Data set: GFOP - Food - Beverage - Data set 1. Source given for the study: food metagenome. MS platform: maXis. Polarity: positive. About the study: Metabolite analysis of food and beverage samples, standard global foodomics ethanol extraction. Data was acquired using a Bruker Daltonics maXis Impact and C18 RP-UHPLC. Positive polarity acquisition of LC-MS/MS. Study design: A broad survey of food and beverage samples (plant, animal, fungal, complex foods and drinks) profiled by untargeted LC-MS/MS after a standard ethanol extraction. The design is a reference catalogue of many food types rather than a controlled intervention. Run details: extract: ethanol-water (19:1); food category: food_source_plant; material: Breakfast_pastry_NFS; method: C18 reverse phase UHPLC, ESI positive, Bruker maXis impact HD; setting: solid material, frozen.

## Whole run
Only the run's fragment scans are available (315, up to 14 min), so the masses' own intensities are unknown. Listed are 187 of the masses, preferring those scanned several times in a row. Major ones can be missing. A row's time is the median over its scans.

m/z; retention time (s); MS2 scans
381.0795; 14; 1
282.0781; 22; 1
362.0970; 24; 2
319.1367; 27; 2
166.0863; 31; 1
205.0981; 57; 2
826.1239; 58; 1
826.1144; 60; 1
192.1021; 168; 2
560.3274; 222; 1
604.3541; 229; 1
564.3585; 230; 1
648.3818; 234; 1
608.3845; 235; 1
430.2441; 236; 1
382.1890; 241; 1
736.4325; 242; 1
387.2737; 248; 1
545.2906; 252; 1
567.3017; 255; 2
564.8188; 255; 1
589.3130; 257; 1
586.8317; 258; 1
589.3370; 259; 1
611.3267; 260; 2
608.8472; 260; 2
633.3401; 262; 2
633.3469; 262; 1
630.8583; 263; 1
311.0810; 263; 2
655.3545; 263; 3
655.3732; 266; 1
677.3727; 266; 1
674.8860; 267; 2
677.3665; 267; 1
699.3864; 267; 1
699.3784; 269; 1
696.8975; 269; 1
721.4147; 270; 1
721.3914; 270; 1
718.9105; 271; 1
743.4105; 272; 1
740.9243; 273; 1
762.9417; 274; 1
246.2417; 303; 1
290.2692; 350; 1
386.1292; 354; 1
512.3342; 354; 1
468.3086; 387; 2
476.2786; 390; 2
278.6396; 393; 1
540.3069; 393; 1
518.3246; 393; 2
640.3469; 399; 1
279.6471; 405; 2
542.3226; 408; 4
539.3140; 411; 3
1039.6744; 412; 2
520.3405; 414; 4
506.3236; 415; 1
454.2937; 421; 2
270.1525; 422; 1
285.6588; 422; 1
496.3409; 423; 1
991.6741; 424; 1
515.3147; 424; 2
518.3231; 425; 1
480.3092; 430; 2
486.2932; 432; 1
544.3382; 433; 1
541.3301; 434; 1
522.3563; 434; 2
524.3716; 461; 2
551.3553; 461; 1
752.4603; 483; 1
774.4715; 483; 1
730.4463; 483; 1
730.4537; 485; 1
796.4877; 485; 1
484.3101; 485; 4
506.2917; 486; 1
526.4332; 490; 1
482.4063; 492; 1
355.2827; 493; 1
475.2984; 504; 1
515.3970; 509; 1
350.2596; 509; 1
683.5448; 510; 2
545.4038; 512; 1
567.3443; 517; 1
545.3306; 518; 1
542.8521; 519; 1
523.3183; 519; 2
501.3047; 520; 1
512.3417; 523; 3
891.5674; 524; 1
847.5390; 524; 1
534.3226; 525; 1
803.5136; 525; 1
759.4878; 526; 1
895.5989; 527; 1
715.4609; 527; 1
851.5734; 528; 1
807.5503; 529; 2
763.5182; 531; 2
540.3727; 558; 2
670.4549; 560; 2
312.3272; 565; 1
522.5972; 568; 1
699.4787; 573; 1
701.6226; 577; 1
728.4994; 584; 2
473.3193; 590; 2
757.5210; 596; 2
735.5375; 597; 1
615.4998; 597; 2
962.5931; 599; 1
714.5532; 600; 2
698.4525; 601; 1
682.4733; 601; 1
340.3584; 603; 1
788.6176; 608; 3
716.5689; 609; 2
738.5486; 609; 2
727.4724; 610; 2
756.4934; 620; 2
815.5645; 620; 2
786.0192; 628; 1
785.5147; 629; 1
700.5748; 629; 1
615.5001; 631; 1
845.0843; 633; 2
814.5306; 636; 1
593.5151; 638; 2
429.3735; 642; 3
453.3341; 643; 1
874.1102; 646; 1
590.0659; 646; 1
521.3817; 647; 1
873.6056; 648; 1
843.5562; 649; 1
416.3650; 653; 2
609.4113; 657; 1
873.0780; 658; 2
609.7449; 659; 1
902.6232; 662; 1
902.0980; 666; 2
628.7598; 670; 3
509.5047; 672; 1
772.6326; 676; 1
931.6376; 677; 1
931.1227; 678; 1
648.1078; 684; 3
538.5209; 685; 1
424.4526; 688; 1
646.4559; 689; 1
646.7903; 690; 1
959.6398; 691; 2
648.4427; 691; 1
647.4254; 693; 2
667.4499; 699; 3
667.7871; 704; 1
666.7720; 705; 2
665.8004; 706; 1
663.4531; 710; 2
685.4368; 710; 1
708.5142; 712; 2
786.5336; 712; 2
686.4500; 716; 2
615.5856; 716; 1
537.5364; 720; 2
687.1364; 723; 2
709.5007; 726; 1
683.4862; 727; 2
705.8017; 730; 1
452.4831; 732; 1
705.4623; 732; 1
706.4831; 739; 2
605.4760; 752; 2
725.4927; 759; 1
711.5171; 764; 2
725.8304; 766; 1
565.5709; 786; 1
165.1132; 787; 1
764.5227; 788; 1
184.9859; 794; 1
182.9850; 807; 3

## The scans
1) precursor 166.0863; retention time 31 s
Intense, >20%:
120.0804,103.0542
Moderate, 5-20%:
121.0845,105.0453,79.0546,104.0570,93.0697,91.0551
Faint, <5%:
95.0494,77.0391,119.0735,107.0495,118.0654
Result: Neutral formula C9H11NO2 ([M+H]+); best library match Phenylalanine, SMILES NC(Cc1ccccc1)C(=O)O.
Assigned peaks:
79.0546 C6H7+ (piece *c1ccccc1)
91.0551 C7H7+ benzyl/tropylium
93.0697 C7H9+ (piece *Cc1ccccc1)
95.0494 C6H7O+ loss of C3H5NO
103.0542 C8H7+ loss of CH5NO2
118.0654 C8H8N+ loss of CH4O2
120.0804 C8H10N+ phenylalanine immonium

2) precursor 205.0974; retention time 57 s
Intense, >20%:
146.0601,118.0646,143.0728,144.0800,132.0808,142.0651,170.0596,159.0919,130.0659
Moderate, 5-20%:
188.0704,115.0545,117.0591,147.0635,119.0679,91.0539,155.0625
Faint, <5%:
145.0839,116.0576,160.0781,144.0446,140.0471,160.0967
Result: C11H12N2O2, seen as [M+H]+. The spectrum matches Tryptophan, NC(Cc1c[nH]c2ccccc12)C(=O)O (MSI level 2).
Assigned peaks:
91.0539 C7H7+ loss of C4H6N2O2
115.0545 C9H7+ loss of C2H6N2O2
118.0646 C8H8N+ (piece *c1c[nH]c2ccccc12)
130.0659 C9H8N+ indolylmethyl (quinolinium)
132.0808 C9H10N+ (piece *Cc1c[nH]c2ccccc12)
142.0651 C10H8N+ loss of CH5NO2
143.0728 C10H9N+•
144.0800 C10H10N+ loss of CH3NO2
146.0601 C9H8NO+ loss of C2H5NO
159.0919 C10H11N2+ tryptophan immonium
170.0596 C11H8NO+ loss of H2O + NH3
188.0704 C11H10NO2+ loss of NH3

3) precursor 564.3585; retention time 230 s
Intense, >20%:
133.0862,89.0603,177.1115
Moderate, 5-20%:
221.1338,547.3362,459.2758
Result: [M+NH4]+ of C24H50O13. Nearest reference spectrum dodecaethylene glycol, OCCOCCOCCOCCOCCOCCOCCOCCOCCOCCOCCOCCO; the fit is partial, so an isomer is as likely. Class: Organic oxygen compounds / Organooxygen compounds.
Assigned peaks:
89.0603 C4H9O2+
133.0862 C6H13O3+
177.1115 C8H17O4+

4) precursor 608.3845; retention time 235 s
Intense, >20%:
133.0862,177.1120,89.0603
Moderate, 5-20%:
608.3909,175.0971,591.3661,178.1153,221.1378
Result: [M+NH4]+ of C26H54O14. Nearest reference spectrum HO-PEG13-OH, OCCOCCOCCOCCOCCOCCOCCOCCOCCOCCOCCOCCOCCO; the fit is partial, so an isomer is as likely.
Assigned peaks:
89.0603 C4H9O2+
133.0862 C6H13O3+
177.1120 C8H17O4+
221.1378 C10H21O5+
608.3909 C26H58NO14+ precursor

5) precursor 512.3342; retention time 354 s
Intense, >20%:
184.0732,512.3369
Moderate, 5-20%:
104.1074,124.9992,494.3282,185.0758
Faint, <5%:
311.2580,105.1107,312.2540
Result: A weak lead: LPC 16:0;O, C24H50NO8P, [M+H]+. (p = 0.95).
Assigned peaks:
104.1074 C5H14NO+
124.9992 C2H6O4P+
184.0732 C5H15NO4P+
512.3369 C24H51NO8P+ precursor

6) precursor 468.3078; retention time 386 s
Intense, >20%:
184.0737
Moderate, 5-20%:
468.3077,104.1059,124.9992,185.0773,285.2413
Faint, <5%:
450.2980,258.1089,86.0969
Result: [M+H]+ of LPC 14:0, C22H46NO7P (rule-based lipid annotation). The spectrum gives chain length, not branching or attachment site.
Assigned peaks:
124.9992 C2H6O4P+
184.0737 C5H15NO4P+
285.2413 C17H33O3+ loss of C5H14NO4P
468.3077 C22H47NO7P+ precursor

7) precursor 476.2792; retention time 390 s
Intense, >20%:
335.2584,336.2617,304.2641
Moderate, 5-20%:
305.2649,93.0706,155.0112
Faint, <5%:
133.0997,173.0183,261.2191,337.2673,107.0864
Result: Fragments are those of a lysophosphatidylethanolamine. Mass fits LPE 18:3, C23H42NO7P, as [M+H]+.
Assigned peaks:
93.0706 C7H9+
155.0112 C3H8O5P+
304.2641 C20H34NO+ loss of C3H9O6P
335.2584 C21H35O3+ loss of C2H8NO4P

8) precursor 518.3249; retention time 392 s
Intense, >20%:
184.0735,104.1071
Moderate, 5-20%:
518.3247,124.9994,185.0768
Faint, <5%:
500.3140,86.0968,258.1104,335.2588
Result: LPC 18:3, C26H48NO7P, [M+H]+; lysophosphatidylcholine by its class-specific fragments.
Assigned peaks:
104.1071 C5H14NO+
124.9994 C2H6O4P+
184.0735 C5H15NO4P+
500.3140 C26H47NO6P+ loss of H2O
518.3247 C26H49NO7P+ precursor

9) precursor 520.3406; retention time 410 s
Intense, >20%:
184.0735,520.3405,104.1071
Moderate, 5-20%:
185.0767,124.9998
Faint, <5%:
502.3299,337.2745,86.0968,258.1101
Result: LPC 18:2, C26H50NO7P, [M+H]+; lysophosphatidylcholine by its class-specific fragments.
Assigned peaks:
104.1071 C5H14NO+
124.9998 C2H6O4P+
184.0735 C5H15NO4P+
502.3299 C26H49NO6P+ loss of H2O
520.3405 C26H51NO7P+ precursor

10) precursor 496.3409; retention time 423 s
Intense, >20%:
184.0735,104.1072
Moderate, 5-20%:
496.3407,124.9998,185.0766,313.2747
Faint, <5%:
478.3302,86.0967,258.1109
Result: Fragments are those of a lysophosphatidylcholine. Mass fits LPC 16:0, C24H50NO7P, as [M+H]+. Branching and the place of the chain on the backbone are not determined.
Assigned peaks:
104.1072 C5H14NO+
124.9998 C2H6O4P+
184.0735 C5H15NO4P+
313.2747 C19H37O3+ loss of C5H14NO4P
478.3302 C24H49NO6P+ loss of H2O
496.3407 C24H51NO7P+ precursor

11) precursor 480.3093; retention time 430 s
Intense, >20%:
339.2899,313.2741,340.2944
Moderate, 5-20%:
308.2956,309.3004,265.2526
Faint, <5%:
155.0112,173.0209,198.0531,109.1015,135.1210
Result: lysophosphatidylethanolamine; LPE 18:1; C23H46NO7P; [M+H]+. Double-bond position and branching are not determined.
Assigned peaks:
155.0112 C3H8O5P+
265.2526 C18H33O+
308.2956 C20H38NO+ loss of C3H9O6P
313.2741 C19H37O3+ loss of C4H10NO4P
339.2899 C21H39O3+ loss of C2H8NO4P

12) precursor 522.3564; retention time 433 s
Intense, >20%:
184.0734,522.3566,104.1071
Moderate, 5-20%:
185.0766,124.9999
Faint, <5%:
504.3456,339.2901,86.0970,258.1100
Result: Lipid: LPC 18:1 (C26H52NO7P, [M+H]+). The chain is known only by its carbons and double bonds.
Assigned peaks:
104.1071 C5H14NO+
124.9999 C2H6O4P+
184.0734 C5H15NO4P+
339.2901 C21H39O3+ loss of C5H14NO4P
504.3456 C26H51NO6P+ loss of H2O
522.3566 C26H53NO7P+ precursor

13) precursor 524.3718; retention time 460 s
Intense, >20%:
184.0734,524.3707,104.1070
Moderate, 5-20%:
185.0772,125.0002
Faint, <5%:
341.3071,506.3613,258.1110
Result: Lipid: LPC 18:0 (C26H54NO7P, [M+H]+).
Assigned peaks:
104.1070 C5H14NO+
125.0002 C2H6O4P+
184.0734 C5H15NO4P+
524.3707 C26H55NO7P+ precursor

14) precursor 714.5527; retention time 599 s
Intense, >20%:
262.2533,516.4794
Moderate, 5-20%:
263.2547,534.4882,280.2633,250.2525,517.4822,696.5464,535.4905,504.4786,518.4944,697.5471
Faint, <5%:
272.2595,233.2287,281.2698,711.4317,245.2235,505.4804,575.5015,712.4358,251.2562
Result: A weak lead: HexCer 34:2;O3, C40H75NO9, [M+H]+. (p = 0.53).
Assigned peaks:
250.2525 C17H32N+
262.2533 C18H32N+
272.2595 C16H34NO2+
280.2633 C18H34NO+
504.4786 C33H62NO2+
516.4794 C34H62NO2+ loss of C6H14O7
518.4944 C34H64NO2+ loss of C6H12O7
534.4882 C34H64NO3+ loss of C6H12O6

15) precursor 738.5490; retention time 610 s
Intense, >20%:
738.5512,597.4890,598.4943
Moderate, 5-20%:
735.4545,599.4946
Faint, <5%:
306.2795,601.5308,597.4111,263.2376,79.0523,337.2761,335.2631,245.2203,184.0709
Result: Probably HexCer 34:1;O3, C40H77NO9, as [M+Na]+. This ion alone may not settle the call. (p = 0.76).
Assigned peaks:
263.2376 C18H31O+
306.2795 C20H36NO+
597.4890 C39H65O4+
738.5512 C40H77NNaO9+ precursor

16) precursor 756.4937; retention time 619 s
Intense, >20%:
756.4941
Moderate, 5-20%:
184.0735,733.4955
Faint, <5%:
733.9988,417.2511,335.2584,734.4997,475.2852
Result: A weak lead: PC 36:8, C44H72NO8P, [M+H-H2O]+. This scan alone may not settle the call. (p = 0.66).
Assigned peaks:
184.0735 C5H15NO4P+
335.2584 C21H35O3+
475.2852 C31H39O4+
756.4941 C44H71NO7P+ precursor

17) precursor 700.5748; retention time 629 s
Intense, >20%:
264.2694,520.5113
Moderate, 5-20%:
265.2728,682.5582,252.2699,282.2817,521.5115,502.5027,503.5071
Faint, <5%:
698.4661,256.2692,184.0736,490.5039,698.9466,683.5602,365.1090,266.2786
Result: Fragments are those of a hexosylceramide. Mass fits HexCer 18:1;O2/16:0, C40H77NO8, as [M+H]+.
Assigned peaks:
252.2699 C17H34N+
264.2694 C18H34N+
520.5113 C34H66NO2+ loss of C6H12O6

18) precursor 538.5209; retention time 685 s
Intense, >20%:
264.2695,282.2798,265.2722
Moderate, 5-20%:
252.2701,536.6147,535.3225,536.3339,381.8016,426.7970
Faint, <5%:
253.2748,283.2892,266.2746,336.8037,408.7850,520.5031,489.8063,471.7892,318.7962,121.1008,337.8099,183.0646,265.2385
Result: ceramide; Cer 18:1;O2/16:0; C34H67NO3; [M+H]+. Double-bond positions are not determined.
Assigned peaks:
264.2695 C18H34N+
282.2798 C18H36NO+

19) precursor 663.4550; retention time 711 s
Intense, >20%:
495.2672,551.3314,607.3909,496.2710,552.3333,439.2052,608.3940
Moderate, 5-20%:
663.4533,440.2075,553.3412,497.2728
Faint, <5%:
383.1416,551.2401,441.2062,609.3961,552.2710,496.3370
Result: Putatively Tris(2,4-di-tert-butylphenyl)phosphate (C42H63O4P, [M+H]+): CC(C)(C)c1ccc(OP(=O)(Oc2ccc(C(C)(C)C)cc2C(C)(C)C)Oc2ccc(C(C)(C)C)cc2C(C)(C)C)c(C(C)(C)C)c1 No standard was run, so an isomer is possible.
Assigned peaks:
383.1416 C22H24O4P+
439.2052 C26H32O4P+
495.2672 C30H40O4P+ loss of C12H24
551.3314 C34H48O4P+ loss of C8H16
607.3909 C38H56O4P+ loss of C4H8
663.4533 C42H64O4P+ precursor

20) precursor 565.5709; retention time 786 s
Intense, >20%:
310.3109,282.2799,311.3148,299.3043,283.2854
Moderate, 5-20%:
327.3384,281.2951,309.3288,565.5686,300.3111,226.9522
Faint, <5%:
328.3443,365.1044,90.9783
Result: Tentatively N-[2-(hexadecanoylamino)ethyl]octadecanamide, CCCCCCCCCCCCCCCCCC(=O)NCCNC(=O)CCCCCCCCCCCCCCC or a related isomer (C36H72N2O2, [M+H]+). (p = 0.64). Likely class: Fatty Acyls.
Assigned peaks:
281.2951 C18H37N2+
282.2799 C18H36NO+
310.3109 C20H40NO+
327.3384 C20H43N2O+
565.5686 C36H73N2O2+ precursor

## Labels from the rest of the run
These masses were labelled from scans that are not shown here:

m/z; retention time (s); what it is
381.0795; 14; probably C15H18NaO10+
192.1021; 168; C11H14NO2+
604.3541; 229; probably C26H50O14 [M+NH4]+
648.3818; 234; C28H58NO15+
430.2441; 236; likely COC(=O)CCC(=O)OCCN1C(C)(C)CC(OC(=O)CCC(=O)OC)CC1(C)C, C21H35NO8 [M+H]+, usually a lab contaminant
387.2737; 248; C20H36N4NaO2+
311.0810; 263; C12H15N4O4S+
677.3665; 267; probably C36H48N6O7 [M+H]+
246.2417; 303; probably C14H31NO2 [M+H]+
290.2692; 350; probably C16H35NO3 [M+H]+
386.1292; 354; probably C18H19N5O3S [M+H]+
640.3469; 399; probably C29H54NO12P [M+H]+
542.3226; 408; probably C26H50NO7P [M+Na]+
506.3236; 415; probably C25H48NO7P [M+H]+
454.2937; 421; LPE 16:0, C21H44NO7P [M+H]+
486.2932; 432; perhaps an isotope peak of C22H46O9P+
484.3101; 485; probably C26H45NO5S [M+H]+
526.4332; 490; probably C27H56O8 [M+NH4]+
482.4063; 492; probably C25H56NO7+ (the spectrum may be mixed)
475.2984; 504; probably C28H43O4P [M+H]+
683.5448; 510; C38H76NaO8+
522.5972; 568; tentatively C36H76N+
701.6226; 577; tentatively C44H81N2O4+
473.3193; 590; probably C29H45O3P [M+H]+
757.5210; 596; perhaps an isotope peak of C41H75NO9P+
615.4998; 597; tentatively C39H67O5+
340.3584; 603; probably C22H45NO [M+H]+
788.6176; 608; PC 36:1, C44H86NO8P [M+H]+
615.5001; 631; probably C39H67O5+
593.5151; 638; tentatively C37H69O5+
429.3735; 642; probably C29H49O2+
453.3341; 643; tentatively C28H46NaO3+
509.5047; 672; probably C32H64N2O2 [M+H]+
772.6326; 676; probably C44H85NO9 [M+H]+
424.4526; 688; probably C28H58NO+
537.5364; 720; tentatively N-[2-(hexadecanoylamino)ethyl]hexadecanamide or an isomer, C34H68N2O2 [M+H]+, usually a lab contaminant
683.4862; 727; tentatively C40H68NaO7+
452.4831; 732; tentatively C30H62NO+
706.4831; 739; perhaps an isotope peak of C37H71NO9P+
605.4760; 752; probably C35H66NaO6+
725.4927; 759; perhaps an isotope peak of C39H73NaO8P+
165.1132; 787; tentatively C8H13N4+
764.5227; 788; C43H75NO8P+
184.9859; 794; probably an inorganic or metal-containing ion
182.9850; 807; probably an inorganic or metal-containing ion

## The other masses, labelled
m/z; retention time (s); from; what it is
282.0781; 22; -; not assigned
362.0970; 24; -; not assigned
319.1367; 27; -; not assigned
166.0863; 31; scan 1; putatively Phenylalanine, C9H11NO2 [M+H]+
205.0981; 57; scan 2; putatively Tryptophan, C11H12N2O2 [M+H]+
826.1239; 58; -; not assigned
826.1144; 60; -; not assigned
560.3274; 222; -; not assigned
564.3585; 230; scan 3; tentatively dodecaethylene glycol or an isomer, C24H50O13 [M+NH4]+, usually a lab contaminant
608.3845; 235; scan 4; tentatively HO-PEG13-OH or an isomer, C26H54O14 [M+NH4]+, usually a lab contaminant
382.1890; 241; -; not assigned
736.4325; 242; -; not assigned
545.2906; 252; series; probably an ethoxylated polymer, one of a series 44.026 Da apart in neutral mass
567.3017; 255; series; probably an ethoxylated polymer, one of a series 44.026 Da apart in neutral mass
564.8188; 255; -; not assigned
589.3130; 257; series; probably an ethoxylated polymer, one of a series 44.026 Da apart in neutral mass
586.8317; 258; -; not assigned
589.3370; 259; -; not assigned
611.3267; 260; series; probably an ethoxylated polymer, one of a series 44.026 Da apart in neutral mass
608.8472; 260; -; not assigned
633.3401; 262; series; probably an ethoxylated polymer, one of a series 44.026 Da apart in neutral mass
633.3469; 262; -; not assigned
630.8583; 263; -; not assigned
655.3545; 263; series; probably an ethoxylated polymer, one of a series 44.026 Da apart in neutral mass
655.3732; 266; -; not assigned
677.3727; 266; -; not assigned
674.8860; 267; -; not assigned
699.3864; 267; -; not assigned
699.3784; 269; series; probably an ethoxylated polymer, one of a series 44.026 Da apart in neutral mass
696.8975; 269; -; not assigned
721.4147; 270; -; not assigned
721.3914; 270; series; probably an ethoxylated polymer, one of a series 44.026 Da apart in neutral mass
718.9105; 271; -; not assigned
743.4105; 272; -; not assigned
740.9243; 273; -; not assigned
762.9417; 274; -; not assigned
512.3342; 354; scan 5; tentatively LPC 16:0;O, C24H50NO8P [M+H]+
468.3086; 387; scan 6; LPC 14:0, C22H46NO7P [M+H]+
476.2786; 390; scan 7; LPE 18:3, C23H42NO7P [M+H]+
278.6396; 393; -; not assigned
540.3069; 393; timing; probably [M+Na]+ of the molecule that gives 518.3246 (LPC 18:3)
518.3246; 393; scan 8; LPC 18:3, C26H48NO7P [M+H]+
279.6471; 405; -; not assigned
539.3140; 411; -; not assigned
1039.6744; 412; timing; probably [2M+H]+ of the molecule that gives 520.3405 (LPC 18:2)
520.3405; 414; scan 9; LPC 18:2, C26H50NO7P [M+H]+
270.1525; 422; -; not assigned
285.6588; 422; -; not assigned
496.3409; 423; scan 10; LPC 16:0, C24H50NO7P [M+H]+
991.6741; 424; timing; probably [2M+H]+ of the molecule that gives 496.3409 (LPC 16:0)
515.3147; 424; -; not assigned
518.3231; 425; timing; probably [M+Na]+ of the molecule that gives 496.3409 (LPC 16:0)
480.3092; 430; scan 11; LPE 18:1, C23H46NO7P [M+H]+
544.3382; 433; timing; probably [M+Na]+ of the molecule that gives 522.3563 (LPC 18:1)
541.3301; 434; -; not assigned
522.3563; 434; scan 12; LPC 18:1, C26H52NO7P [M+H]+
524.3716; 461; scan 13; LPC 18:0, C26H54NO7P [M+H]+
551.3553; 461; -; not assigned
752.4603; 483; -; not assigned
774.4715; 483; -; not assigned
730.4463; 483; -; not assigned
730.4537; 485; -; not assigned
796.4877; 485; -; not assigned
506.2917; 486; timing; probably [M+Na]+ of the molecule that gives 484.3101 (C26H45NO5S)
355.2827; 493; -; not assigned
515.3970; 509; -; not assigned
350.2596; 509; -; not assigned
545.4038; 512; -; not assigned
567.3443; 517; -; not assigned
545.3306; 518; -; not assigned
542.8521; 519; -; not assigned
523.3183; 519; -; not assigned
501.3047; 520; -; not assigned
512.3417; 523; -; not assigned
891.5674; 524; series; probably an ethoxylated polymer, one of a series 44.026 Da apart in neutral mass
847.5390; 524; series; probably an ethoxylated polymer, one of a series 44.026 Da apart in neutral mass
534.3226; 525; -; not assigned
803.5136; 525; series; probably an ethoxylated polymer, one of a series 44.026 Da apart in neutral mass
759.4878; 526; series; probably an ethoxylated polymer, one of a series 44.026 Da apart in neutral mass
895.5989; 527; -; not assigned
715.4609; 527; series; probably an ethoxylated polymer, one of a series 44.026 Da apart in neutral mass
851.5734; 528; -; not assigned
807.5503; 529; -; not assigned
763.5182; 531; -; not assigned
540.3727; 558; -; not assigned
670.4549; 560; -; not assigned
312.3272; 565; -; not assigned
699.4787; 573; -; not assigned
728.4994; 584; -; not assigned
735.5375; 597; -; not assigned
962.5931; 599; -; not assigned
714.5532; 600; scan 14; tentatively HexCer 34:2;O3, C40H75NO9 [M+H]+
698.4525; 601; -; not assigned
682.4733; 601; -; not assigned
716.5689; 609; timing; probably [M+H]+ of the molecule that gives 738.5486 (likely HexCer 34:1;O3)
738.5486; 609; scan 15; likely HexCer 34:1;O3, C40H77NO9 [M+Na]+
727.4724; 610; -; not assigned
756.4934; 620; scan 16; tentatively PC 36:8, C44H72NO8P [M+H-H2O]+
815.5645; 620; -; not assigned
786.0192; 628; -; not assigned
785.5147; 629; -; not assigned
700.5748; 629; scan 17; HexCer 18:1;O2/16:0, C40H77NO8 [M+H]+
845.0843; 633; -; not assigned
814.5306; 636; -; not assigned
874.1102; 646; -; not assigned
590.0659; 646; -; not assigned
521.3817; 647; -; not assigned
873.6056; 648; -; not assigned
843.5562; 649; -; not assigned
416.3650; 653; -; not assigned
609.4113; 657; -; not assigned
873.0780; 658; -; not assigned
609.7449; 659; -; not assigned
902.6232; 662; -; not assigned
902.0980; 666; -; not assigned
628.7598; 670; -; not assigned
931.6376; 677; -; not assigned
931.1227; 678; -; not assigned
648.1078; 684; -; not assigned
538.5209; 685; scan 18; Cer 18:1;O2/16:0, C34H67NO3 [M+H]+
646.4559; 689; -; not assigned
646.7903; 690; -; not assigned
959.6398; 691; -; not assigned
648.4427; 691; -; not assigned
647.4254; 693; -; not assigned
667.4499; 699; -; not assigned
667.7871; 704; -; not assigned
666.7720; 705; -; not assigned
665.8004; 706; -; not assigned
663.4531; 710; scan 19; putatively Tris(2,4-di-tert-butylphenyl)phosphate, C42H63O4P [M+H]+, usually a lab contaminant
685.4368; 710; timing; probably [M+Na]+ of the molecule that gives 663.4531 (putatively Tris(2,4-di-tert-butylphenyl)phosphate), usually a lab contaminant
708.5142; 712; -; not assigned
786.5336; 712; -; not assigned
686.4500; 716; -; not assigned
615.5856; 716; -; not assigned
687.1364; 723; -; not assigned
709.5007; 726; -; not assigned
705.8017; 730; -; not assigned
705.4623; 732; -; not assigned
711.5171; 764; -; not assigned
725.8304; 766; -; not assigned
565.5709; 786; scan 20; tentatively N-[2-(hexadecanoylamino)ethyl]octadecanamide or an isomer, C36H72N2O2 [M+H]+, usually a lab contaminant

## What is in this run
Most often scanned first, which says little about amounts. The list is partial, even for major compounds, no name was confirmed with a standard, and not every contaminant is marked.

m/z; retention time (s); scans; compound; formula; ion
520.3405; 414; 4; LPC 18:2; C26H50NO7P; [M+H]+
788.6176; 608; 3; PC 36:1; C44H86NO8P; [M+H]+
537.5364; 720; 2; tentatively N-[2-(hexadecanoylamino)ethyl]hexadecanamide or an isomer, usually a lab contaminant; C34H68N2O2; [M+H]+
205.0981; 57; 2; putatively Tryptophan; C11H12N2O2; [M+H]+
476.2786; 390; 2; LPE 18:3; C23H42NO7P; [M+H]+
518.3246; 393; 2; LPC 18:3; C26H48NO7P; [M+H]+
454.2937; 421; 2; LPE 16:0; C21H44NO7P; [M+H]+
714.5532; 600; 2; tentatively HexCer 34:2;O3; C40H75NO9; [M+H]+
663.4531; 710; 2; putatively Tris(2,4-di-tert-butylphenyl)phosphate, usually a lab contaminant; C42H63O4P; [M+H]+
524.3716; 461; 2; LPC 18:0; C26H54NO7P; [M+H]+
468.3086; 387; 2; LPC 14:0; C22H46NO7P; [M+H]+
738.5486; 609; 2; likely HexCer 34:1;O3; C40H77NO9; [M+Na]+
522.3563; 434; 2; LPC 18:1; C26H52NO7P; [M+H]+
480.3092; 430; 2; LPE 18:1; C23H46NO7P; [M+H]+
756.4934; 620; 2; tentatively PC 36:8; C44H72NO8P; [M+H-H2O]+
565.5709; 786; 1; tentatively N-[2-(hexadecanoylamino)ethyl]octadecanamide or an isomer, usually a lab contaminant; C36H72N2O2; [M+H]+
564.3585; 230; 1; tentatively dodecaethylene glycol or an isomer, usually a lab contaminant; C24H50O13; [M+NH4]+
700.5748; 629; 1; HexCer 18:1;O2/16:0; C40H77NO8; [M+H]+
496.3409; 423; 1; LPC 16:0; C24H50NO7P; [M+H]+
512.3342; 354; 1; tentatively LPC 16:0;O; C24H50NO8P; [M+H]+
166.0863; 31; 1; putatively Phenylalanine; C9H11NO2; [M+H]+
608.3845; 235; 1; tentatively HO-PEG13-OH or an isomer, usually a lab contaminant; C26H54O14; [M+NH4]+
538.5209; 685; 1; Cer 18:1;O2/16:0; C34H67NO3; [M+H]+
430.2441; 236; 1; likely COC(=O)CCC(=O)OCCN1C(C)(C)CC(OC(=O)CCC(=O)OC)CC1(C)C, usually a lab contaminant; C21H35NO8; [M+H]+